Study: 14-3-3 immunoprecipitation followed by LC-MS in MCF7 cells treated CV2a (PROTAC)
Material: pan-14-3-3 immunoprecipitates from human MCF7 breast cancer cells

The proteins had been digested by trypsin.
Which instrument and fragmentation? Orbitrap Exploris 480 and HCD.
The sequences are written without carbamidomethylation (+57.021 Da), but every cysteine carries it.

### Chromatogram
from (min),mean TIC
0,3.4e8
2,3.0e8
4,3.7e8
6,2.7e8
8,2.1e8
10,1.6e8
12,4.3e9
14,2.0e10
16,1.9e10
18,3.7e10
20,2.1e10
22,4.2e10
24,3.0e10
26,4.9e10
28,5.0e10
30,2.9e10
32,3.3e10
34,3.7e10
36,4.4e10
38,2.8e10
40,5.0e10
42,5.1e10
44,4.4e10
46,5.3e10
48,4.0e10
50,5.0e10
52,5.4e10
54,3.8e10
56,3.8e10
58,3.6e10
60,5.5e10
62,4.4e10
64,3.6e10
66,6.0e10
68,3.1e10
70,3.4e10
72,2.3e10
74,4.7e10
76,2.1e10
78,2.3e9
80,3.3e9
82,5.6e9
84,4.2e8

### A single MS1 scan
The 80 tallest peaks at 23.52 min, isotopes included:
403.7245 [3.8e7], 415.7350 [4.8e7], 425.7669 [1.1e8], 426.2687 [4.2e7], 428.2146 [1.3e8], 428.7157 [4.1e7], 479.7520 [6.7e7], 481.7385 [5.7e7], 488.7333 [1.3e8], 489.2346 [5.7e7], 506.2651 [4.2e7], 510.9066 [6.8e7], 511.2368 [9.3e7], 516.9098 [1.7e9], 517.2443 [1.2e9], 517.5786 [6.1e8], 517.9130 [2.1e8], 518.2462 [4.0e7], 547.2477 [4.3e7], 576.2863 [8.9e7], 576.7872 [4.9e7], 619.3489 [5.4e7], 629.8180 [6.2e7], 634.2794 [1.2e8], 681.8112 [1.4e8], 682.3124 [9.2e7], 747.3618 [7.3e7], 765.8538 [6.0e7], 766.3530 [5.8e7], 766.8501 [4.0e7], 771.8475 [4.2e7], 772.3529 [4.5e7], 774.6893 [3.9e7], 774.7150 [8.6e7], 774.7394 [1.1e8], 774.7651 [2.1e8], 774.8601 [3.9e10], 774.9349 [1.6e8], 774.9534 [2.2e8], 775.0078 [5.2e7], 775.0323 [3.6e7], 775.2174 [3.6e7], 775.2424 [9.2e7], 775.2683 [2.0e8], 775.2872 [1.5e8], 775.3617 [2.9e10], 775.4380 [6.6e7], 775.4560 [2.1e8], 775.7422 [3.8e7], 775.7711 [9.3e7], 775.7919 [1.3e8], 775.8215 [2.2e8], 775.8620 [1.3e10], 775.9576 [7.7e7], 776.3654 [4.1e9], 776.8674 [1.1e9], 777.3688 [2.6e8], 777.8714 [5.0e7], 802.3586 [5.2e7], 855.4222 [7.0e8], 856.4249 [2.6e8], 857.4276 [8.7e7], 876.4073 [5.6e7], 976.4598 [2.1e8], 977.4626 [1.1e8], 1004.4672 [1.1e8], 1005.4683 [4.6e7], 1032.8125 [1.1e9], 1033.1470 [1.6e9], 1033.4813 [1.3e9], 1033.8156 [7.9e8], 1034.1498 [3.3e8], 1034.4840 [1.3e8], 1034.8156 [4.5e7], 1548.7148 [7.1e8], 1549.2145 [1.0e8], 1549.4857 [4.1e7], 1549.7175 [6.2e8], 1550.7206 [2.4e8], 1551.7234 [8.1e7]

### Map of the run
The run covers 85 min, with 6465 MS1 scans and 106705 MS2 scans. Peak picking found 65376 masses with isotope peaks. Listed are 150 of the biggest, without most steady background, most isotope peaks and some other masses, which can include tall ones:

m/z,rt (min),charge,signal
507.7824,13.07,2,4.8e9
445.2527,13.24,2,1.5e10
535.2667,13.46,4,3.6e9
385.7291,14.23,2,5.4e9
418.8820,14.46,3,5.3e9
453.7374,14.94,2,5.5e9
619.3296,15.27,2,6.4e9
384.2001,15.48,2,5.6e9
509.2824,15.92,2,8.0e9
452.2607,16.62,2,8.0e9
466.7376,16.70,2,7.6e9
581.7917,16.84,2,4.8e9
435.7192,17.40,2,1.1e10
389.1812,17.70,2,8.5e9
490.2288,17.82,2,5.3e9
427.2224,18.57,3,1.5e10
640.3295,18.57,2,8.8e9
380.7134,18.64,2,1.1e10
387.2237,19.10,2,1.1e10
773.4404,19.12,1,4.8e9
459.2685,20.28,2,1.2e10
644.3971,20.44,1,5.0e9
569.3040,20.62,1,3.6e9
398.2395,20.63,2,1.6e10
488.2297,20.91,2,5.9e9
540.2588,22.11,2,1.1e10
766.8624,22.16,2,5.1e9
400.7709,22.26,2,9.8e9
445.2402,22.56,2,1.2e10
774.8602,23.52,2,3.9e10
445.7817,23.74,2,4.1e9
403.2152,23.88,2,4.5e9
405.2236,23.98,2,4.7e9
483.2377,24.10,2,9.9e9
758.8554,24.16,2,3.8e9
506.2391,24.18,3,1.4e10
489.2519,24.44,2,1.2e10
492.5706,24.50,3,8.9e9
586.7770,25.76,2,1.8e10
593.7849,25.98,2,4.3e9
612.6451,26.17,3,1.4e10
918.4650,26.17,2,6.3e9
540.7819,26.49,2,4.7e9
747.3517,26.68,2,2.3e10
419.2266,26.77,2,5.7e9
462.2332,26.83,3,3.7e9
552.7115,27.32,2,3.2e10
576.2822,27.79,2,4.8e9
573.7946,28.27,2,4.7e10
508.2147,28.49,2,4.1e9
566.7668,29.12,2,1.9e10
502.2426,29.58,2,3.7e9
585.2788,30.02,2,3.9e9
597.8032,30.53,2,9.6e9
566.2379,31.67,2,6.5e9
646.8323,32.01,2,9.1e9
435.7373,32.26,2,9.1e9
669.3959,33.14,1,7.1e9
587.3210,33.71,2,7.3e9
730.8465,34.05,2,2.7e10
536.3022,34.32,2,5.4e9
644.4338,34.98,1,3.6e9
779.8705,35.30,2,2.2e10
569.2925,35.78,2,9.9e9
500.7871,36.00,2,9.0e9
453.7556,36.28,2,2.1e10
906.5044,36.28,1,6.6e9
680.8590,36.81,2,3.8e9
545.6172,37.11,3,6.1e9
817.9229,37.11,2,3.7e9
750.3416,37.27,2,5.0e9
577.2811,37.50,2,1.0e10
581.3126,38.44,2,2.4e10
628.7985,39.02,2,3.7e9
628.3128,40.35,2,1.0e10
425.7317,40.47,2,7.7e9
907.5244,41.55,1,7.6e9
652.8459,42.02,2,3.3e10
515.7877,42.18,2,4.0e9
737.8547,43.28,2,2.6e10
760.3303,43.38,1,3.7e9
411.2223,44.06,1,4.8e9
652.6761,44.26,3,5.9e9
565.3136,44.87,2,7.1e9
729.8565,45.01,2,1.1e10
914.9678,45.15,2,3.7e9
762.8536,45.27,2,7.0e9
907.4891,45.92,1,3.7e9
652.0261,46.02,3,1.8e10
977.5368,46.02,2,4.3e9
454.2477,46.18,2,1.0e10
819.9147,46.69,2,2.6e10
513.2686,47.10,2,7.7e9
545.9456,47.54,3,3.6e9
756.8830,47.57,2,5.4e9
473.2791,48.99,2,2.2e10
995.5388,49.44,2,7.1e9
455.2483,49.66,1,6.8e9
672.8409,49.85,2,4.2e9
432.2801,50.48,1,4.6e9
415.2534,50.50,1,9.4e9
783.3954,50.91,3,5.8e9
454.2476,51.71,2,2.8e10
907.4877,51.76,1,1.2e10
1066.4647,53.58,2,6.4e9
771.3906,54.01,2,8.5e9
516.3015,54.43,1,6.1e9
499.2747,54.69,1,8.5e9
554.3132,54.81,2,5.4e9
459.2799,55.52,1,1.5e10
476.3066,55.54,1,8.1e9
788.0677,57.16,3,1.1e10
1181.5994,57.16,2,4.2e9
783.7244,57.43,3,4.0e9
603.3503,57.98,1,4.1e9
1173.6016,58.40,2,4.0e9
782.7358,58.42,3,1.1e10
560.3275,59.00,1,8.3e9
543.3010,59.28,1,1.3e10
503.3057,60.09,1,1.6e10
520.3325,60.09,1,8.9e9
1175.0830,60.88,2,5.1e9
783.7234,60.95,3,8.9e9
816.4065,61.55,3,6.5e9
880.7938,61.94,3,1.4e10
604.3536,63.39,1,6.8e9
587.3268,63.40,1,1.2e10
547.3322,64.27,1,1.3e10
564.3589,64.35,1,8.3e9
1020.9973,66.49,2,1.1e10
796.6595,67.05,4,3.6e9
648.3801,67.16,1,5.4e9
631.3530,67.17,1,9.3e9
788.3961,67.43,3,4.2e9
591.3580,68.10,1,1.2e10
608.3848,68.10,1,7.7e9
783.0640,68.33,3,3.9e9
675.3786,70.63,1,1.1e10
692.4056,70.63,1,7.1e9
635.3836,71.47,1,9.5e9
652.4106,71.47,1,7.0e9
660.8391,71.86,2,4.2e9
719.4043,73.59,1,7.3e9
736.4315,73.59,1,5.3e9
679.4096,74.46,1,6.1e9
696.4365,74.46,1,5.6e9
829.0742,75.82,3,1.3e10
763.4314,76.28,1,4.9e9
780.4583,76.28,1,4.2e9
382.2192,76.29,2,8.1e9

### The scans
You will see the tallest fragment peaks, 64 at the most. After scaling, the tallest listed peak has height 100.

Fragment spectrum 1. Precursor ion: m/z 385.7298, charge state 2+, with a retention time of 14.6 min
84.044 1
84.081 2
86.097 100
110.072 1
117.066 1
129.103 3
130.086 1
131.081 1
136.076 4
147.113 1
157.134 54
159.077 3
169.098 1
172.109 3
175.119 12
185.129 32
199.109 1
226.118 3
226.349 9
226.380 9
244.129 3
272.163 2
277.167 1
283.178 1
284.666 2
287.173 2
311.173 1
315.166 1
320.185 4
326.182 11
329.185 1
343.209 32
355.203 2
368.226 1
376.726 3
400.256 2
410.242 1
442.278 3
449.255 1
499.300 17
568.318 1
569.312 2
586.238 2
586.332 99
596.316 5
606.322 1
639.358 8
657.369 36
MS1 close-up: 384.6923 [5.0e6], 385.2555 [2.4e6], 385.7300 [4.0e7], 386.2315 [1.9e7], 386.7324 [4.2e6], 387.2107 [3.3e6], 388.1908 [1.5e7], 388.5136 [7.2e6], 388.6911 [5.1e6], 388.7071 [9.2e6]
Rank 1: LASGVPAR
Match confidence: 99%
Labelled peaks:
Imm-L/I: 86.097
y6: 586.332
a2: 157.134
y7: 657.369
b2: 185.129
y3: 343.209
y5: 499.300
y1: 175.119
y3-NH3: 326.182
y7-H2O: 639.358
y7-H2O^2: 320.185
SGV internal: 244.129
y4: 442.278
SGV-H2O internal: 226.118
precursor-H2O^2: 376.726
AS internal: 159.077
b3: 272.163
y6-H2O^2: 284.666
AS-CO internal: 131.081
y6-H2O: 568.318
PA internal: 169.098
b4-H2O: 311.173
ASGV internal: 315.166
b4: 329.185
b5-H2O: 410.242

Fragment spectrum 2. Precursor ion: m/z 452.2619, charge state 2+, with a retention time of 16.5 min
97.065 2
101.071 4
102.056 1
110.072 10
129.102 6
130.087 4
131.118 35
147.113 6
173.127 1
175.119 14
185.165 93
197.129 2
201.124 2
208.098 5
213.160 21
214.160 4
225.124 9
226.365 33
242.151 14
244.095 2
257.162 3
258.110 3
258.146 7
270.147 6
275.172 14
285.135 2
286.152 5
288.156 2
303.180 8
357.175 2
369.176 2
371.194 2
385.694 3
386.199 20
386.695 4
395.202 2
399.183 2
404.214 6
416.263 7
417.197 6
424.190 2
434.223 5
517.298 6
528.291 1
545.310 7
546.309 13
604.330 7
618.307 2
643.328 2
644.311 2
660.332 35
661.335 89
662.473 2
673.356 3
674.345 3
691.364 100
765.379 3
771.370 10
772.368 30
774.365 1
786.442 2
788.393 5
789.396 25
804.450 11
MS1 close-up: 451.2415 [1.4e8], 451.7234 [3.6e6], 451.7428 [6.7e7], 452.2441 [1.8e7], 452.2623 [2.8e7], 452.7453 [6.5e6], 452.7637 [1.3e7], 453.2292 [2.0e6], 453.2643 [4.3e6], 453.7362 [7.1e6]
Rank 1: VISSIEQK
Match confidence: 50%
Next best: VLSSIEQK, probability 50%
The sequence fits with Ile and with Leu.
Source protein: 14-3-3 protein beta/alpha (YWHAB, P31946) (or a close relative)
Labelled peaks (first sequence):
y6: 691.364
a2: 185.165
b2: 213.160
y2: 275.172
y7: 804.450
y5: 604.330
y2-NH3: 258.146
y3: 404.214
SSIE internal: 417.197
y1: 147.113
y1-H2O: 129.102
ISS-H2O internal: 270.147
y4: 517.298
Imm-Q: 101.071
y1-NH3: 130.087
y2-H2O: 257.162
y6-H2O: 673.356
EQ internal: 258.110
ISS internal: 288.156
IS internal: 201.124
y7-H2O: 786.442
IEQ internal: 371.194
Imm-E: 102.056
IS-CO internal: 173.127

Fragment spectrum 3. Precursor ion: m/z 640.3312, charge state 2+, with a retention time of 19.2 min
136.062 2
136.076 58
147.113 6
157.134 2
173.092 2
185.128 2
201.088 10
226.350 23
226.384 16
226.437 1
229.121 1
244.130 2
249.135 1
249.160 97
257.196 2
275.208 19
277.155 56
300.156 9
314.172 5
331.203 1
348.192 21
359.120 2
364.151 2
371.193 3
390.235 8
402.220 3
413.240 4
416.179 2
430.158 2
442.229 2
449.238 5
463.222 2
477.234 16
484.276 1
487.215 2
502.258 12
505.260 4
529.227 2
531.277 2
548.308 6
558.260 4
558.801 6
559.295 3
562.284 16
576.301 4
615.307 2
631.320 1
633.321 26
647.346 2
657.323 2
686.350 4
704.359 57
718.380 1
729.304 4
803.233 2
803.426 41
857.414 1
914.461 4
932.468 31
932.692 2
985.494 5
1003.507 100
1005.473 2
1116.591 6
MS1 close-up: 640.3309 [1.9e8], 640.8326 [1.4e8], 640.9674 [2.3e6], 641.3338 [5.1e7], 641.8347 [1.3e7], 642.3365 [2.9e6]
Rank 1: YLAEVAAGDDKK
Match confidence: 99%
Source protein: 14-3-3 protein zeta/delta (YWHAZ, P63104)
Labelled peaks:
y10: 1003.507
a2: 249.160
Imm-Y: 136.076
y7: 704.359
b2: 277.155
y8: 803.426
y9: 932.468
y6: 633.321
b3: 348.192
y2: 275.208
y5: 562.284
b4: 477.234
y10^2: 502.258
AE internal: 201.088
AEV internal: 300.156
y3: 390.235
y11^2: 558.801
y11: 1116.591
a5: 548.308
y1: 147.113
LAE internal: 314.172
y10-H2O: 985.494
a4: 449.238
y7-H2O: 686.350
y4: 505.260
LAEV internal: 413.240
y9-H2O: 914.461
b5: 576.301
y8^2: 402.220
AEVA internal: 371.193
b6: 647.346
AE-CO internal: 173.092
DK internal: 244.130
LA internal: 185.128
y2-H2O: 257.196
GDDK internal: 416.179
LA-CO internal: 157.134
y6-H2O: 615.307
AGDD internal: 359.120
precursor-H2O^2: 631.320
b7: 718.380

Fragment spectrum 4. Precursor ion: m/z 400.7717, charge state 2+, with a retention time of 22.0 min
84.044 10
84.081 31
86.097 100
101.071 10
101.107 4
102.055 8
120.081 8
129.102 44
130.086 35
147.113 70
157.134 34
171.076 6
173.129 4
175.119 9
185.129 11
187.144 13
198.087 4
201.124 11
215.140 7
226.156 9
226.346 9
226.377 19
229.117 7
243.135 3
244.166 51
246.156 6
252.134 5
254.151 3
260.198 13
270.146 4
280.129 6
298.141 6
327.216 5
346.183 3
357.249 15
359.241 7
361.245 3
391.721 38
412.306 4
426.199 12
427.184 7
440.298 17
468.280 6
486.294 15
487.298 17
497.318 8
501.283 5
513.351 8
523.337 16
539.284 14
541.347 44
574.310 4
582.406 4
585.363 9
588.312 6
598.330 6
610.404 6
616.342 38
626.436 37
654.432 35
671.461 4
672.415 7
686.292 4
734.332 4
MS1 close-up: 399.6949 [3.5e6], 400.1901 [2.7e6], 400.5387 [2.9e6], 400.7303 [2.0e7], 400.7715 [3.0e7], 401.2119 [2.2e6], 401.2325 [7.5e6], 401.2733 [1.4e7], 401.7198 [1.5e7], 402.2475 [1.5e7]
Rank 1: RGILTLK
Match confidence: 85%
Next best: something unlisted, probability 15%
Source protein: Actin, cytoplasmic 2 (ACTG1, P63261) (or a close relative)
Labelled peaks:
Imm-L/I: 86.097
y1: 147.113
y1-H2O: 129.102
b5: 541.347
a6: 626.436
y1-NH3: 130.086
b6: 654.432
Imm-K-NH3: 84.081
b4: 440.298
b5-H2O: 523.337
y2: 260.198
a5: 513.351
b3: 327.216
a4: 412.306
Imm-K: 101.107
y3: 361.245

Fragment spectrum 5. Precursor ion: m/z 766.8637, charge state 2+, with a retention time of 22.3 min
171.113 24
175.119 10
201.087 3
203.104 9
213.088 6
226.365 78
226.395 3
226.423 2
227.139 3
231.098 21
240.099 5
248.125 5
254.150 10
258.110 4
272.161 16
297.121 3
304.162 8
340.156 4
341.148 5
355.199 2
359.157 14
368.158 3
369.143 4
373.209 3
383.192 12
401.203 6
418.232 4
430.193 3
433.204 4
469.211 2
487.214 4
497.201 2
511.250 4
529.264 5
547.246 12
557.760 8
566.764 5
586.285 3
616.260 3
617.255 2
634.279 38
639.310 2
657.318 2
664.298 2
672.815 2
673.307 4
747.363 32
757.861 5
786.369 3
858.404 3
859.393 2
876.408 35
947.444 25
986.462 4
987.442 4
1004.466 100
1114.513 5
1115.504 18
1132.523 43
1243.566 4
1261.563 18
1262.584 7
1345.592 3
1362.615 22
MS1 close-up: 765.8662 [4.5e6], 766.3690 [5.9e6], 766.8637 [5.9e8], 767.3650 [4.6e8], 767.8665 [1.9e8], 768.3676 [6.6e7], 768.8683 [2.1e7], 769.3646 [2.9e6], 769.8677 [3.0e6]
Rank 1: AVTEQGAELSNEER
Match confidence: 99%
Source protein: 14-3-3 protein theta (YWHAQ, P27348)
Labelled peaks:
y9: 1004.466
y10: 1132.523
y5: 634.279
y7: 876.408
y6: 747.363
y8: 947.444
b2: 171.113
y12: 1362.615
TE internal: 231.098
y11: 1261.563
y10-NH3: 1115.504
b3: 272.161
TEQ internal: 359.157
y4: 547.246
b4-H2O: 383.192
b3-H2O: 254.150
y1: 175.119
TE-CO internal: 203.104
y10-H2O^2: 557.760
y2: 304.162
TE-H2O internal: 213.088
b4: 401.203
y10^2: 566.764
TEQ-H2O internal: 341.148
precursor-H2O^2: 757.861
EQ-H2O internal: 240.099
y10-H2O: 1114.513
b5: 529.264
EQ internal: 258.110
y3: 433.204
b5-H2O: 511.250
y9-NH3: 987.442
y11-H2O: 1243.566
a4: 373.209
y12-NH3: 1345.592
y7-NH3^2: 430.193
y7-H2O: 858.404
b8: 786.369
AE internal: 201.087
b6: 586.285
b7-H2O: 639.310
b7: 657.318
y5-NH3: 617.255

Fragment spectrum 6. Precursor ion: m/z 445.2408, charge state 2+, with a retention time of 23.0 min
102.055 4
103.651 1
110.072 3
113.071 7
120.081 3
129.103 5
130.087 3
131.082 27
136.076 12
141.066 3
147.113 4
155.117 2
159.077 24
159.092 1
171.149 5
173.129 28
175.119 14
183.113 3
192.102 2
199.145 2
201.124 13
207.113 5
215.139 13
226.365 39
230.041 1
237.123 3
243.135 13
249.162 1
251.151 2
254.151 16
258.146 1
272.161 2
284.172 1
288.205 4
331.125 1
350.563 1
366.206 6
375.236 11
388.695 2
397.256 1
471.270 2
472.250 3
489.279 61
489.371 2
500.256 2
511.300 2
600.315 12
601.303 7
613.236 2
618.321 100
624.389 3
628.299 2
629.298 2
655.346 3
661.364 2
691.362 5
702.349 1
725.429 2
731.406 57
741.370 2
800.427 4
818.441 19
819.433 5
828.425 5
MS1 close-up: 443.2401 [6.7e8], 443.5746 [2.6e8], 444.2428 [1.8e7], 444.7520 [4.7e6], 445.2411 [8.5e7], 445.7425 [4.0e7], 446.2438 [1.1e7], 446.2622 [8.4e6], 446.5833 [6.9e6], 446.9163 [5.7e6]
Rank 1: ASLENSLR
Match confidence: 99%
Source protein: Keratin, type I cytoskeletal 18 (KRT18, P05783) (or a close relative)
Labelled peaks:
y5: 618.321
y4: 489.279
y6: 731.406
SL-CO internal: 173.129
a2: 131.082
b2: 159.077
y7: 818.441
b3-H2O: 254.151
y1: 175.119
SL internal: 201.124
LE internal: 243.135
LE-CO internal: 215.139
y5-H2O: 600.315
y3: 375.236
y6^2: 366.206
y2: 288.205
y7-H2O: 800.427
Imm-E: 102.055
y4-NH3: 472.250
SL-H2O internal: 183.113
b2-H2O: 141.066
b3: 272.161
y4-H2O: 471.270
ENS internal: 331.125

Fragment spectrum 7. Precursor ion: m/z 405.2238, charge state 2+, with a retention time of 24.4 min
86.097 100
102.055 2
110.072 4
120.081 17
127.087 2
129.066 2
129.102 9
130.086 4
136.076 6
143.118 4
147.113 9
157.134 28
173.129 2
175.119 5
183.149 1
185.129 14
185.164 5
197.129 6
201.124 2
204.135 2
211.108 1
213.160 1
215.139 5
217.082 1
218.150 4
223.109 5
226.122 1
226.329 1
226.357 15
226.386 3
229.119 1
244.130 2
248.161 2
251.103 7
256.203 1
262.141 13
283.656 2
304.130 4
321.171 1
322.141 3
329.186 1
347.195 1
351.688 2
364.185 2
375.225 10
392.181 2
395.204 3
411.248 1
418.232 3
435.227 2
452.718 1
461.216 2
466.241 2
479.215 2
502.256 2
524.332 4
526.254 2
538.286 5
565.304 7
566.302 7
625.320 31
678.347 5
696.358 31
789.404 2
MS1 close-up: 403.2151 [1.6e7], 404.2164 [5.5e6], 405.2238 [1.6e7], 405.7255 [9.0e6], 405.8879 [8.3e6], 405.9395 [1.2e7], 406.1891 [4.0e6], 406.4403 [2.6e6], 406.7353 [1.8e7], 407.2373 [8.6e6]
Rank 1: LASYLDK
Match confidence: 99%
Source protein: Keratin, type I cytoskeletal 19 (KRT19, P08727) (or a close relative)
Labelled peaks:
Imm-L/I: 86.097
y6: 696.358
y5: 625.320
a2: 157.134
b2: 185.129
y2: 262.141
y3: 375.225
y1-H2O: 129.102
y1: 147.113
SY internal: 251.103
Imm-Y: 136.076
y6-H2O: 678.347
y4: 538.286
SY-CO internal: 223.109
y1-NH3: 130.086
ASY-H2O internal: 304.130
ASY internal: 322.141
b4: 435.227
YLD internal: 392.181
LD-CO internal: 201.124
y2-H2O: 244.130
SYL internal: 364.185
SYLD internal: 479.215
LD internal: 229.119

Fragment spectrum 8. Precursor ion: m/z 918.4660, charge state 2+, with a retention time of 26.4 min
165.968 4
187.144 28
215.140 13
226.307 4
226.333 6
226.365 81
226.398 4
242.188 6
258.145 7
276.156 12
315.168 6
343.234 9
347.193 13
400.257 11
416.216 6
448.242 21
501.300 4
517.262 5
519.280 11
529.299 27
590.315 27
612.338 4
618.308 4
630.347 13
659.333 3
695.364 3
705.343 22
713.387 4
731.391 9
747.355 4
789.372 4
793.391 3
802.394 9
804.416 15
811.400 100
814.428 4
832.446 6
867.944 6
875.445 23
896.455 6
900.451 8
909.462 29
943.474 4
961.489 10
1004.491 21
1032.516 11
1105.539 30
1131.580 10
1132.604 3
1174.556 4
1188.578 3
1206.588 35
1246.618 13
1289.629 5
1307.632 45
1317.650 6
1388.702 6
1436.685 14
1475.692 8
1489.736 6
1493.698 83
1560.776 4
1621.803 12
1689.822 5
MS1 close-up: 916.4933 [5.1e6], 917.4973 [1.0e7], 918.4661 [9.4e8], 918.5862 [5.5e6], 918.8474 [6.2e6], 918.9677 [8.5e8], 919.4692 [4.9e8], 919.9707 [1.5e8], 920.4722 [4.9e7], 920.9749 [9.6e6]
Rank 1: TLKGETTTEAVDAATAEK
Match confidence: 99%
Source protein: Immunoglobulin G-binding protein G (spg, P06654, Streptococcus sp.), a common contaminant
Labelled peaks:
y16^2: 811.400
y15: 1493.698
y13: 1307.632
y12: 1206.588
y11: 1105.539
precursor-H2O^2: 909.462
a2: 187.144
y6: 590.315
b5: 529.299
y9: 875.445
y7: 705.343
y10: 1004.491
y4: 448.242
y8: 804.416
y14: 1436.685
y3: 347.193
b6: 630.347
b2: 215.140
b12: 1246.618
y2: 276.156
y16: 1621.803
b4: 400.257
b10: 1032.516
y5: 519.280
b9: 961.489
b11: 1131.580
b7: 731.391
y16-H2O^2: 802.394
b3: 343.234
y15-H2O: 1475.692
y2-H2O: 258.145
b14: 1388.702
LK internal: 242.188
b13: 1317.650
b8: 832.446
y17^2: 867.944
KGET internal: 416.216
KGE internal: 315.168
b15: 1489.736
b17: 1689.822
y13-H2O: 1289.629
b6-H2O: 612.338
b7-H2O: 713.387
b16: 1560.776
y15^2: 747.355
b9-H2O: 943.474
b8-H2O: 814.428
b13^2: 659.333
y12-H2O: 1188.578

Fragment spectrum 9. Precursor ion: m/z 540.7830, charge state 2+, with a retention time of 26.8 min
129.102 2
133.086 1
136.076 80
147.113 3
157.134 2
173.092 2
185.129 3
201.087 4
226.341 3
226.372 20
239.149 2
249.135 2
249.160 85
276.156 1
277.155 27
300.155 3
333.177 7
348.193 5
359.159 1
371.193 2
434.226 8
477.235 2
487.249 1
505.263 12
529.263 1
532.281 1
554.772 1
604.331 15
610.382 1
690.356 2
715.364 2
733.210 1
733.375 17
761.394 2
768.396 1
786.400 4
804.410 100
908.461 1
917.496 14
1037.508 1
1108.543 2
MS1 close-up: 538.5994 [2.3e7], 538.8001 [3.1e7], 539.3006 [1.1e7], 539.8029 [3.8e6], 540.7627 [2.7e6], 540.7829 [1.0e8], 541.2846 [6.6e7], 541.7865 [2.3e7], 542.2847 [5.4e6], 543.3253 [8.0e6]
Rank 1: YLAEVATGEK
Match confidence: 99%
Source protein: 14-3-3 protein gamma (YWHAG, P61981)
Labelled peaks:
y8: 804.410
a2: 249.160
Imm-Y: 136.076
b2: 277.155
y7: 733.375
y6: 604.331
y9: 917.496
y5: 505.263
y4: 434.226
y3: 333.177
b3: 348.193
AE internal: 201.087
y8-H2O: 786.400
AEV internal: 300.155
LA internal: 185.129
y1: 147.113
AT internal: 173.092
LA-CO internal: 157.134
AEVA internal: 371.193
y1-H2O: 129.102
b4: 477.235
y7-H2O: 715.364
y5-H2O: 487.249
y2: 276.156
ATGE internal: 359.159

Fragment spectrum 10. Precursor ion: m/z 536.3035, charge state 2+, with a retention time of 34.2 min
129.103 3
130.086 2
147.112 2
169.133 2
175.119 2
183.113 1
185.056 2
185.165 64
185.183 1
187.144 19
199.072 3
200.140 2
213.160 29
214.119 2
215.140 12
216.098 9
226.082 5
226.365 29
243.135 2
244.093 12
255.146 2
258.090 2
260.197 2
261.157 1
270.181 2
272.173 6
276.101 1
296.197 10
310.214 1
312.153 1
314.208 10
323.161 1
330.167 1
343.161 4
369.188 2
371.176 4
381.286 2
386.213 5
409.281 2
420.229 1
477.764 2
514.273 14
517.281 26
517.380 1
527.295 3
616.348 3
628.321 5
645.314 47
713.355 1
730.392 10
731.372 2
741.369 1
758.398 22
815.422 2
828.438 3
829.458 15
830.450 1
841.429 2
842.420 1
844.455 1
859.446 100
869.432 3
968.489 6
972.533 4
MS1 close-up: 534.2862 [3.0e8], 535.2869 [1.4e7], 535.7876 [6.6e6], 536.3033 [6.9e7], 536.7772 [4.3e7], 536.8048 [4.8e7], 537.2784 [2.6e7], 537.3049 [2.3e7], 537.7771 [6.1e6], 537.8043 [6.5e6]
Rank 1: VITIMQNPR
Match confidence: 99%
Source protein: Small ribosomal subunit protein uS13 (RPS18, P62269)
Labelled peaks:
y7: 859.446
a2: 185.165
y5: 645.314
b2: 213.160
y6: 758.398
IT-CO internal: 187.144
y4: 514.273
IT internal: 215.140
b3: 314.208
b3-H2O: 296.197
y2: 272.173
y3: 386.213
y8: 972.533
precursor-H2O^2: 527.295
y2-NH3: 255.146
b4-H2O: 409.281
y1: 175.119
y8-H2O^2: 477.764
y3-NH3: 369.188
y7-H2O: 841.429
y7-NH3: 842.420
y5^2: 323.161
y6-NH3: 741.369
Apparently also in the isolation window: NEVNVPCLK (2+, m/z 536.78): y1 147.112, b2 244.093, y2 260.197, b3 343.161, y3 420.229, y4 517.281, y5 616.348, y6 730.392, y7 829.458

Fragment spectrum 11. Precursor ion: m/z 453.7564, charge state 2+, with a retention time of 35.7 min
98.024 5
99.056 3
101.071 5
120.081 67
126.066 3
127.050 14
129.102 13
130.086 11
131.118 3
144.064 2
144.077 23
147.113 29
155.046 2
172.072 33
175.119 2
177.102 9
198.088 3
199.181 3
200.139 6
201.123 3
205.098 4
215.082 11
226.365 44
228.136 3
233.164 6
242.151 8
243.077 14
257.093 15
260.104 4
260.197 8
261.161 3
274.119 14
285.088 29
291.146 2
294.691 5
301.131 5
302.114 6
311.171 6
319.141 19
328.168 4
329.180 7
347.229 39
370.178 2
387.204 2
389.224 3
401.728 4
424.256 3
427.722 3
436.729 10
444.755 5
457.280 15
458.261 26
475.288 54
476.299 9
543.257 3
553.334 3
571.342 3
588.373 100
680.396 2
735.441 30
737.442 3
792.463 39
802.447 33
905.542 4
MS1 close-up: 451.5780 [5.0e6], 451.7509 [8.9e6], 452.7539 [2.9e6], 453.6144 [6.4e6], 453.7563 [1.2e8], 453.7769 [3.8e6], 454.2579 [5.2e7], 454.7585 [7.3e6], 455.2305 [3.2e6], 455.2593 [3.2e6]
Rank 1: NGFIQSLK
Match confidence: 99%
Source protein: Immunoglobulin G-binding protein A (spa, P38507, Staphylococcus aureus), a common contaminant
Labelled peaks:
y5: 588.373
Imm-F: 120.081
y4: 475.288
y3: 347.229
y7: 792.463
b2: 172.072
y6: 735.441
y1: 147.113
y4-NH3: 458.261
a2: 144.077
b3: 319.141
y4-H2O: 457.280
y1-H2O: 129.102
y1-NH3: 130.086
GF-CO internal: 177.102
y2: 260.197
IQ internal: 242.151
IQS internal: 329.180
FI-CO internal: 233.164
b3-NH3: 302.114
IQS-H2O internal: 311.171
Imm-Q: 101.071
b3-H2O: 301.131
precursor-H2O^2: 444.755
y5^2: 294.691
GF internal: 205.098
y5-NH3: 571.342
FI internal: 261.161
SL internal: 201.123
b5-NH3: 543.257
b2-NH3: 155.046
a3: 291.146

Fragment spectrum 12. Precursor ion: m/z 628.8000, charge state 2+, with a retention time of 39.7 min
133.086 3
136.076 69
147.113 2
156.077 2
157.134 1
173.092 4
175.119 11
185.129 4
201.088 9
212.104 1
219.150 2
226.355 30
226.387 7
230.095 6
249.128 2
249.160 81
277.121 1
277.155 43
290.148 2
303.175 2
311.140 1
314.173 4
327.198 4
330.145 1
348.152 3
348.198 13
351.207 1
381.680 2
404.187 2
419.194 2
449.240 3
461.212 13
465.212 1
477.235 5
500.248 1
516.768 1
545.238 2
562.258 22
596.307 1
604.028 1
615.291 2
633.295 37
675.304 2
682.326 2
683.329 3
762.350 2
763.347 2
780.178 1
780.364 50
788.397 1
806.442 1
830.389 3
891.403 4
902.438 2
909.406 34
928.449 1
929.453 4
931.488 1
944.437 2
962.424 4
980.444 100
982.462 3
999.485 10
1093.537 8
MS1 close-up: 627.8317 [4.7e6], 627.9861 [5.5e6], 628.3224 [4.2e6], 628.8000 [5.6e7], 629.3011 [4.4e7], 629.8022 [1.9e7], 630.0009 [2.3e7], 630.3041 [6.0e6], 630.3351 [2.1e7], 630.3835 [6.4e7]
Rank 1: YLAEFATGNDR
Match confidence: 99%
Source protein: 14-3-3 protein epsilon (YWHAE, P62258)
Labelled peaks:
y9: 980.444
a2: 249.160
Imm-Y: 136.076
y7: 780.364
b2: 277.155
y6: 633.295
y8: 909.406
y5: 562.258
y4: 461.212
y1: 175.119
AE internal: 201.088
y10: 1093.537
b4: 477.235
LAE internal: 314.173
LA internal: 185.129
AT internal: 173.092
y8-H2O: 891.403
a4: 449.240
y6-H2O: 615.291
y7-H2O: 762.350
AEFA internal: 419.194
y7-H2O^2: 381.680
y2: 290.148
y3: 404.187
LA-CO internal: 157.134

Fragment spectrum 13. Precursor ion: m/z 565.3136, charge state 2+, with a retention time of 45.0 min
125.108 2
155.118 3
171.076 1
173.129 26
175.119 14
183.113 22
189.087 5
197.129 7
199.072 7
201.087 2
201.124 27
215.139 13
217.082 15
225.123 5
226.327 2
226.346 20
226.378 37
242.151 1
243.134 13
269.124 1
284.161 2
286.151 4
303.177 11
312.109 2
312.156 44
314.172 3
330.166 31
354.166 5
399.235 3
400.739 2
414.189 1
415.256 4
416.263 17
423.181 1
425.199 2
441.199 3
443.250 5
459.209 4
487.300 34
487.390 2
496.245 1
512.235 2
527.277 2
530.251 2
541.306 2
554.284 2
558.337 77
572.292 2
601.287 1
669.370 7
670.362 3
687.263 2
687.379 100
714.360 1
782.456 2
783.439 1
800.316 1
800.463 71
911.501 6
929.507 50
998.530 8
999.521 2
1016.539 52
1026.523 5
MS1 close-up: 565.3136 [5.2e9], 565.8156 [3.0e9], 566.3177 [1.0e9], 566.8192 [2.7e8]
Rank 1: LSELEAALQR
Match confidence: 99%
Source protein: Keratin, type II cytoskeletal 8 (KRT8, P05787) (or a close relative)
Labelled peaks:
y6: 687.379
y5: 558.337
y7: 800.463
y9: 1016.539
y8: 929.507
b3-H2O: 312.156
y4: 487.300
b3: 330.166
b2: 201.124
a2: 173.129
b2-H2O: 183.113
y3: 416.263
SE internal: 217.082
y1: 175.119
EL-CO internal: 215.139
EL internal: 243.134
y2: 303.177
y9-H2O: 998.530
SE-H2O internal: 199.072
y6-H2O: 669.370
y8-H2O: 911.501
EL-H2O internal: 225.123
b4: 443.250
SE-CO internal: 189.087
SELE internal: 459.209
a4: 415.256
y2-NH3: 286.151
y3-NH3: 399.235
LEA internal: 314.172
EA internal: 201.087
y5-NH3: 541.306
y9-NH3: 999.521
b5: 572.292
y7^2: 400.739
b5-H2O: 554.284
y7-H2O: 782.456
LQ internal: 242.151
y7-NH3: 783.439

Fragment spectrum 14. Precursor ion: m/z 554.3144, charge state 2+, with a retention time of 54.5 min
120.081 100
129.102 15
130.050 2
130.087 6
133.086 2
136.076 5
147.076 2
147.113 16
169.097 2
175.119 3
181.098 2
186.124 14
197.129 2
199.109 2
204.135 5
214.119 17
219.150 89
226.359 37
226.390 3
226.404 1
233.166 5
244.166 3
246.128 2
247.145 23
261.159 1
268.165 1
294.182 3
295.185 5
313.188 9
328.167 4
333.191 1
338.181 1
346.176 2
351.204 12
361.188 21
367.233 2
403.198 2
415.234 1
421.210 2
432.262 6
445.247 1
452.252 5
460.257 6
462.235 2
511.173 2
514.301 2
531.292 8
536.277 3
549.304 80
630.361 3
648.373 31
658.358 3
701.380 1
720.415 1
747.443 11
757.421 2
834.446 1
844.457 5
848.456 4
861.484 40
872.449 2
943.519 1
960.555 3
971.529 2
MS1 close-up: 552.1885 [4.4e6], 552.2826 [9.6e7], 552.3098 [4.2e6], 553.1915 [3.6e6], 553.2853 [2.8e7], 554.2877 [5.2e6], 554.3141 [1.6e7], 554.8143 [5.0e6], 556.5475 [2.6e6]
Rank 1: FVNVVPTFGK
Match confidence: 99%
Source protein: Ubiquitin-like FUBI-ribosomal protein eS30 fusion protein (FAU, P62861)
Labelled peaks:
Imm-F: 120.081
a2: 219.150
y5: 549.304
y8: 861.484
y6: 648.373
b2: 247.145
b3: 361.188
VN internal: 214.119
y1: 147.113
y1-H2O: 129.102
y2-H2O: 186.124
y3: 351.204
y7: 747.443
VNV internal: 313.188
y5-H2O: 531.292
y1-NH3: 130.087
b4: 460.257
a4: 432.262
y8-NH3: 844.457
y2: 204.135
y4: 452.252
PTF-H2O internal: 328.167
y6-H2O: 630.361
y9: 960.555
PTF internal: 346.176
PTFG internal: 403.198
PT internal: 199.109
PT-H2O internal: 181.098
b7: 757.421
VP internal: 197.129
VPTF internal: 445.247
a3: 333.191

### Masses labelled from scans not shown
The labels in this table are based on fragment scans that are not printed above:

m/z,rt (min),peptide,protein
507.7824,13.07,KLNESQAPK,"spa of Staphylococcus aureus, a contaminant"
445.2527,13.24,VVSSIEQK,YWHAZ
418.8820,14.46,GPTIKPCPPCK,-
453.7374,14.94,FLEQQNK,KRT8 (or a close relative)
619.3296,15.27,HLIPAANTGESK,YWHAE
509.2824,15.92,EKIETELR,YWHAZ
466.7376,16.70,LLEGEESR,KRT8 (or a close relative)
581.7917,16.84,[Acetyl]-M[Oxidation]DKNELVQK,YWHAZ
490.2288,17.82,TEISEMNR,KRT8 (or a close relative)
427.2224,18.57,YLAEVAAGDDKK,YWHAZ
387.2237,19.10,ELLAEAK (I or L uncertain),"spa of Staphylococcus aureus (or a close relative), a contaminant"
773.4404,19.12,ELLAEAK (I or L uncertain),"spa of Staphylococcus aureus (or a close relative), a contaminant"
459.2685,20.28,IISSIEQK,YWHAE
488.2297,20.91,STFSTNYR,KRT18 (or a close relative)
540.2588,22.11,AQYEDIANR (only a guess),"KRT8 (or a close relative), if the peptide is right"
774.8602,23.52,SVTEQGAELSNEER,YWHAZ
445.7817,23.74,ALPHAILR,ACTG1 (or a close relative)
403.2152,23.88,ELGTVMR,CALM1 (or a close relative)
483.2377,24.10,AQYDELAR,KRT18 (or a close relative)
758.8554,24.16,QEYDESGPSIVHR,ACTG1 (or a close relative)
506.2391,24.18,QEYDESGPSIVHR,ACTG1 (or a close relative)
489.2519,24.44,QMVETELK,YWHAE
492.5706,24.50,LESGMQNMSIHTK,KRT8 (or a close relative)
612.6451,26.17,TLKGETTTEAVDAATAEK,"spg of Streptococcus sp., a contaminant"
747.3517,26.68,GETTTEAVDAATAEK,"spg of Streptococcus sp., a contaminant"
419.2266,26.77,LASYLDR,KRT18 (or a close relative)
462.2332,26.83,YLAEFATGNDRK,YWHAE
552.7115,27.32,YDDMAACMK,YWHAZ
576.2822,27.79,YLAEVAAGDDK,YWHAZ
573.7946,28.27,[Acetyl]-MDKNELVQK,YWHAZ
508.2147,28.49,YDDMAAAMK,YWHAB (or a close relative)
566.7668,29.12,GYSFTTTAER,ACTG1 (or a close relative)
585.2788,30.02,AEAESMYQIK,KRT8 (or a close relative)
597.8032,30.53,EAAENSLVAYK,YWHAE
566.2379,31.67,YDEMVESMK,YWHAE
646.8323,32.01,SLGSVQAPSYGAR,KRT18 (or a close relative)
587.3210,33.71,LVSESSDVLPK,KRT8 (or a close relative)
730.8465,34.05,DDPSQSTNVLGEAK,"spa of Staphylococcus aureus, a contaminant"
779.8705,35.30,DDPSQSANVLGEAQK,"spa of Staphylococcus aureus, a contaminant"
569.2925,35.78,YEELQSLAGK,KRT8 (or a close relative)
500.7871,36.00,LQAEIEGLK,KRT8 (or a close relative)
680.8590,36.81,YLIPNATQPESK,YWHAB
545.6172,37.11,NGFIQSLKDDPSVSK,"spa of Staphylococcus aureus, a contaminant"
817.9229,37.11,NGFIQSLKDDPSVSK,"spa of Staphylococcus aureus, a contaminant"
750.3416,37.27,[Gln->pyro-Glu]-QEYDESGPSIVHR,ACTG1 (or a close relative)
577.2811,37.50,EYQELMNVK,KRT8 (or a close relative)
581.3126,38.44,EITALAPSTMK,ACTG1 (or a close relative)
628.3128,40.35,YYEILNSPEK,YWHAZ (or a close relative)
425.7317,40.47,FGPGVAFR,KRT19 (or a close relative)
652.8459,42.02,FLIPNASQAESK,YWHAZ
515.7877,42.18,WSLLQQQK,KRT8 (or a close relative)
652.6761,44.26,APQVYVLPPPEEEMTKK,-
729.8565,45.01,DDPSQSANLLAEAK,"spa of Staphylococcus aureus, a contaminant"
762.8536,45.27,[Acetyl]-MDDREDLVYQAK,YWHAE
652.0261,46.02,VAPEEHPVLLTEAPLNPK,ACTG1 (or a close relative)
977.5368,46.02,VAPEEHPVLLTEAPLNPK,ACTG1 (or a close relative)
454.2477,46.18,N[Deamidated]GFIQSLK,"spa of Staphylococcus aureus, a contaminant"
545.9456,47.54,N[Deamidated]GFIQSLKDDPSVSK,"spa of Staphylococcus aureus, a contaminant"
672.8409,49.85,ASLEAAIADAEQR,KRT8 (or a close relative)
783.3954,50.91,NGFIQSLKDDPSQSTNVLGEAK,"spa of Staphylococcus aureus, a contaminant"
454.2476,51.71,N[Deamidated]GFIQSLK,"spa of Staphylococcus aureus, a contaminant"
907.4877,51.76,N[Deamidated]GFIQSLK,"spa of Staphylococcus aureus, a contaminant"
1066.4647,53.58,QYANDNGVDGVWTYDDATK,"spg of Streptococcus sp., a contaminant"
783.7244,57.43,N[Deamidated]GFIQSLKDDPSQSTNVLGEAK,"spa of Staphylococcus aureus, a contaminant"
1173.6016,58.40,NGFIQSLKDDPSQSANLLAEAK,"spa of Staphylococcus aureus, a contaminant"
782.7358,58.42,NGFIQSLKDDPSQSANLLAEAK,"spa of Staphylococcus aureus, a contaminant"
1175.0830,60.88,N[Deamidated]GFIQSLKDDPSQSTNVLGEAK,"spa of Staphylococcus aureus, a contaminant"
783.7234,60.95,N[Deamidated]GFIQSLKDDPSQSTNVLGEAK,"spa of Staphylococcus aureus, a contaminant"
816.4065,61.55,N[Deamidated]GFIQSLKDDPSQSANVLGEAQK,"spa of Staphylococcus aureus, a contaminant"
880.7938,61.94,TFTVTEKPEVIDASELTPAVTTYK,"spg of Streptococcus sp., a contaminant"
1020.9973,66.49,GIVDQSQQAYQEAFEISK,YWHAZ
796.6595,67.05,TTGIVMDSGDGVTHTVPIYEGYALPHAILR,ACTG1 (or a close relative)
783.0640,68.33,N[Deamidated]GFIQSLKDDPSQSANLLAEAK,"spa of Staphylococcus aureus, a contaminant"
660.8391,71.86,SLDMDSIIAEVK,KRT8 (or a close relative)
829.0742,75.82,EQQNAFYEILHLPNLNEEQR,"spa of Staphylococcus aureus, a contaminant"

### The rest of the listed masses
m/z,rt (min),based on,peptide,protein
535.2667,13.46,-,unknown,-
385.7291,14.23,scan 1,LASGVPAR,-
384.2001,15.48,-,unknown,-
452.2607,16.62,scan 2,VISSIEQK (I or L uncertain),YWHAB (or a close relative)
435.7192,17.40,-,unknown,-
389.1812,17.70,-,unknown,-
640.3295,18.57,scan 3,YLAEVAAGDDKK,YWHAZ
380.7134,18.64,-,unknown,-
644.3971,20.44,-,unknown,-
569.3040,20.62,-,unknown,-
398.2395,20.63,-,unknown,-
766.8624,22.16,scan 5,AVTEQGAELSNEER,YWHAQ
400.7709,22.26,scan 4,RGILTLK,ACTG1 (or a close relative)
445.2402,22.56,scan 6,ASLENSLR,KRT18 (or a close relative)
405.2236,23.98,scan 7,LASYLDK,KRT19 (or a close relative)
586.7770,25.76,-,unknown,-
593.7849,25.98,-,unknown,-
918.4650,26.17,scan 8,TLKGETTTEAVDAATAEK,"spg of Streptococcus sp., a contaminant"
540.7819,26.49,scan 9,YLAEVATGEK,YWHAG
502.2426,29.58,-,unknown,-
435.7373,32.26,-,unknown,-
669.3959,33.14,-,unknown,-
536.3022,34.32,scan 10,VITIMQNPR,RPS18
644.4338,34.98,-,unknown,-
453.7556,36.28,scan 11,NGFIQSLK,"spa of Staphylococcus aureus, a contaminant"
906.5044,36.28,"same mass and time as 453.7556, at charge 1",NGFIQSLK,"spa of Staphylococcus aureus, a contaminant"
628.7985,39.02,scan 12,YLAEFATGNDR,YWHAE
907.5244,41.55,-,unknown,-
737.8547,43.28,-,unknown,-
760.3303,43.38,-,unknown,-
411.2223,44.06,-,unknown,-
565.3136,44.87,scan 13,LSELEAALQR,KRT8 (or a close relative)
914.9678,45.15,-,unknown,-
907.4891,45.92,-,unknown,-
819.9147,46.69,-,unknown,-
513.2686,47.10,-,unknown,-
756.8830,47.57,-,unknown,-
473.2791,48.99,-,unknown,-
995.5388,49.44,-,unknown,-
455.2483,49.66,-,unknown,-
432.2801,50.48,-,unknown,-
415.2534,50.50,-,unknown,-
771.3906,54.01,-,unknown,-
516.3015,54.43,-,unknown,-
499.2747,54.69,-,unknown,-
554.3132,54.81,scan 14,FVNVVPTFGK,FAU
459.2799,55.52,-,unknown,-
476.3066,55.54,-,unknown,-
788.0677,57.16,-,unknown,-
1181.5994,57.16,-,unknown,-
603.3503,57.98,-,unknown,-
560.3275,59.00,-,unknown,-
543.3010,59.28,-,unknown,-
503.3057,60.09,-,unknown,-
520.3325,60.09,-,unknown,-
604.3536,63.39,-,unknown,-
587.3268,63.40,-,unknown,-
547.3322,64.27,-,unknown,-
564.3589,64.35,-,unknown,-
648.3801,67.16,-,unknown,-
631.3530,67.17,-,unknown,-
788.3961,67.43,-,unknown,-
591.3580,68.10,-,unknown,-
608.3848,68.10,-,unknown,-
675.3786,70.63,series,"likely a PEG-type polymer or detergent, in a series with steps of C2H4O",-
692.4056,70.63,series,"likely a PEG-type polymer or detergent, in a series with steps of C2H4O",-
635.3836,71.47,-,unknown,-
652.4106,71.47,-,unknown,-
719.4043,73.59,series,"likely a PEG-type polymer or detergent, in a series with steps of C2H4O",-
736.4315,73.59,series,"likely a PEG-type polymer or detergent, in a series with steps of C2H4O",-
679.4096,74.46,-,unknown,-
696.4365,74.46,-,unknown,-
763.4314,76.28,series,"likely a PEG-type polymer or detergent, in a series with steps of C2H4O",-
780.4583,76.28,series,"likely a PEG-type polymer or detergent, in a series with steps of C2H4O",-
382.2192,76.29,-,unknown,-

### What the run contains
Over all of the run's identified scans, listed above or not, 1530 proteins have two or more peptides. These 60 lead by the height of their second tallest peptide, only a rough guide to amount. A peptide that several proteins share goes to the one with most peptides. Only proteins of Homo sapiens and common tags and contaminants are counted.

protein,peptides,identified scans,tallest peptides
"14-3-3 protein zeta/delta (YWHAZ, P63104)",75,1025,4.7e10 3.9e10 3.3e10
"Immunoglobulin G-binding protein A (spa, P38507, Staphylococcus aureus), a common contaminant",119,1359,2.8e10 2.7e10 2.2e10
"Actin, cytoplasmic 2 (ACTG1, P63261)",121,934,3.3e10 2.4e10 1.9e10
"Immunoglobulin G-binding protein G (spg, P06654, Streptococcus sp.), a common contaminant",52,569,2.3e10 1.4e10 1.4e10
"14-3-3 protein epsilon (YWHAE, P62258)",60,670,1.2e10 1.2e10 9.6e9
"Keratin, type II cytoskeletal 8 (KRT8, P05787)",70,499,1.1e10 1.0e10 9.9e9
"Keratin, type I cytoskeletal 18 (KRT18, P05783)",60,502,1.2e10 9.9e9 9.1e9
"Small ribosomal subunit protein uS13 (RPS18, P62269)",23,88,5.4e9 4.8e9 4.0e9
"Keratin, type I cytoskeletal 19 (KRT19, P08727)",59,320,7.7e9 4.7e9 3.4e9
"14-3-3 protein beta/alpha (YWHAB, P31946)",14,74,8.0e9 4.1e9 3.8e9
"14-3-3 protein gamma (YWHAG, P61981)",21,86,4.7e9 3.0e9 1.4e9
"Myosin light polypeptide 6 (MYL6, P60660)",19,123,5.0e9 2.7e9 2.2e9
"14-3-3 protein theta (YWHAQ, P27348)",20,148,5.1e9 2.6e9 2.4e9
"Calmodulin-1 (CALM1, P0DP23)",23,132,4.5e9 2.3e9 1.9e9
"Myosin-9 (MYH9, P35579)",192,812,2.5e9 1.6e9 1.5e9
"Serine/threonine-protein phosphatase PGAM5, mitochondrial (PGAM5, Q96HS1)",29,86,1.6e9 1.6e9 1.4e9
"Myosin-14 (MYH14, Q7Z406)",159,735,2.1e9 1.5e9 1.4e9
"Myosin regulatory light chain 12A (MYL12A, P19105) (or a close relative)",19,101,1.4e9 1.4e9 9.6e8
"ADP/ATP translocase 2 (SLC25A5, P05141)",33,87,1.4e9 1.3e9 9.5e8
"Unconventional myosin-VI (MYO6, Q9UM54)",127,479,1.1e9 1.1e9 1.0e9
"Gelsolin (GSN, P06396)",57,172,1.4e9 1.1e9 9.0e8
"Small ribosomal subunit protein uS14 (RPS29, P62273)",9,47,2.3e9 9.9e8 4.1e8
"Unconventional myosin-Ib (MYO1B, O43795)",97,308,9.7e8 9.6e8 8.8e8
"Tropomyosin alpha-1 chain (TPM1, P09493)",23,58,1.1e9 8.1e8 4.3e8
"Unconventional myosin-Ic (MYO1C, O00159)",71,222,1.1e9 7.5e8 6.4e8
"Tubulin alpha-1B chain (TUBA1B, P68363) (or a close relative)",31,110,8.9e8 7.3e8 7.3e8
"Ubiquitin-like FUBI-ribosomal protein eS30 fusion protein (FAU, P62861)",6,31,5.4e9 6.6e8 8.9e7
"Small ribosomal subunit protein eS17 (RPS17, P08708)",9,42,1.2e9 5.9e8 2.8e8
"Tubulin beta chain (TUBB, P07437)",38,158,6.2e8 5.7e8 4.6e8
"14-3-3 protein eta (YWHAH, Q04917)",12,34,7.5e8 5.6e8 4.5e8
"Kinesin-1 heavy chain (KIF5B, P33176)",56,171,5.4e8 5.3e8 4.0e8
"Keratin, type II cytoskeletal 1 (KRT1, P04264), a common contaminant",35,88,5.8e8 5.3e8 3.9e8
"RAF proto-oncogene serine/threonine-protein kinase (RAF1, P04049)",34,69,6.6e8 5.0e8 4.7e8
"Tropomodulin-3 (TMOD3, Q9NYL9)",23,91,5.1e8 4.8e8 4.5e8
"Keratin, type I cytoskeletal 10 (KRT10, P13645), a common contaminant",30,75,4.7e8 4.7e8 3.7e8
"Large ribosomal subunit protein uL29 (RPL35, P42766)",6,18,1.5e9 4.7e8 1.9e8
"Myosin-10 (MYH10, P35580)",119,337,4.9e8 4.4e8 4.3e8
"Unconventional myosin-Va (MYO5A, Q9Y4I1)",98,197,4.6e8 4.3e8 2.7e8
"Drebrin (DBN1, Q16643)",28,80,5.1e8 4.3e8 3.9e8
"Nucleophosmin (NPM1, P06748)",11,30,4.9e8 4.3e8 2.1e8
"Small ribosomal subunit protein uS15 (RPS13, P62277)",13,30,6.8e8 3.9e8 3.3e8
"Serine/arginine repetitive matrix protein 2 (SRRM2, Q9UQ35)",81,228,4.3e8 3.8e8 3.6e8
"La-related protein 1 (LARP1, Q6PKG0)",45,100,4.5e8 3.8e8 2.8e8
"Casein kinase I isoform alpha (CSNK1A1, P48729)",23,80,4.1e8 3.8e8 3.8e8
"Heat shock protein beta-1 (HSPB1, P04792)",17,43,4.1e8 3.8e8 2.2e8
"Histone H1.4 (H1-4, P10412)",7,16,5.9e8 3.7e8 1.6e8
"Large ribosomal subunit protein eL43 (RPL37A, P61513)",7,34,5.6e8 3.5e8 7.9e7
"Actin-related protein 3 (ACTR3, P61158)",22,81,4.0e8 3.3e8 3.0e8
"Tropomyosin alpha-4 chain (TPM4, P67936)",22,49,1.9e9 3.3e8 3.2e8
"Tubulin beta-4B chain (TUBB4B, P68371)",4,15,4.1e8 3.2e8 2.2e8
"Echinoderm microtubule-associated protein-like 3 (EML3, Q32P44)",36,83,3.3e8 3.1e8 3.0e8
"Elongation factor 1-alpha 1 (EEF1A1, P68104) (or a close relative)",21,49,3.7e8 3.1e8 1.5e8
"Filamin-A (FLNA, P21333)",108,286,5.3e8 3.0e8 2.9e8
"Unconventional myosin-Id (MYO1D, O94832)",75,165,4.1e8 3.0e8 2.4e8
"F-actin-capping protein subunit beta (CAPZB, P47756)",23,65,3.6e8 3.0e8 2.0e8
"Regulator of microtubule dynamics protein 3 (RMDN3, Q96TC7)",21,64,1.9e9 3.0e8 2.6e8
"Filamin-B (FLNB, O75369)",117,252,4.0e8 2.8e8 2.2e8
"Small ribosomal subunit protein eS4, X isoform (RPS4X, P62701)",15,44,5.2e8 2.8e8 2.3e8
"Isoform 2 of Tropomyosin alpha-3 chain (TPM3, P06753-2)",14,42,3.3e8 2.8e8 2.0e8
"Progranulin (GRN, P28799)",29,72,6.2e8 2.7e8 6.8e7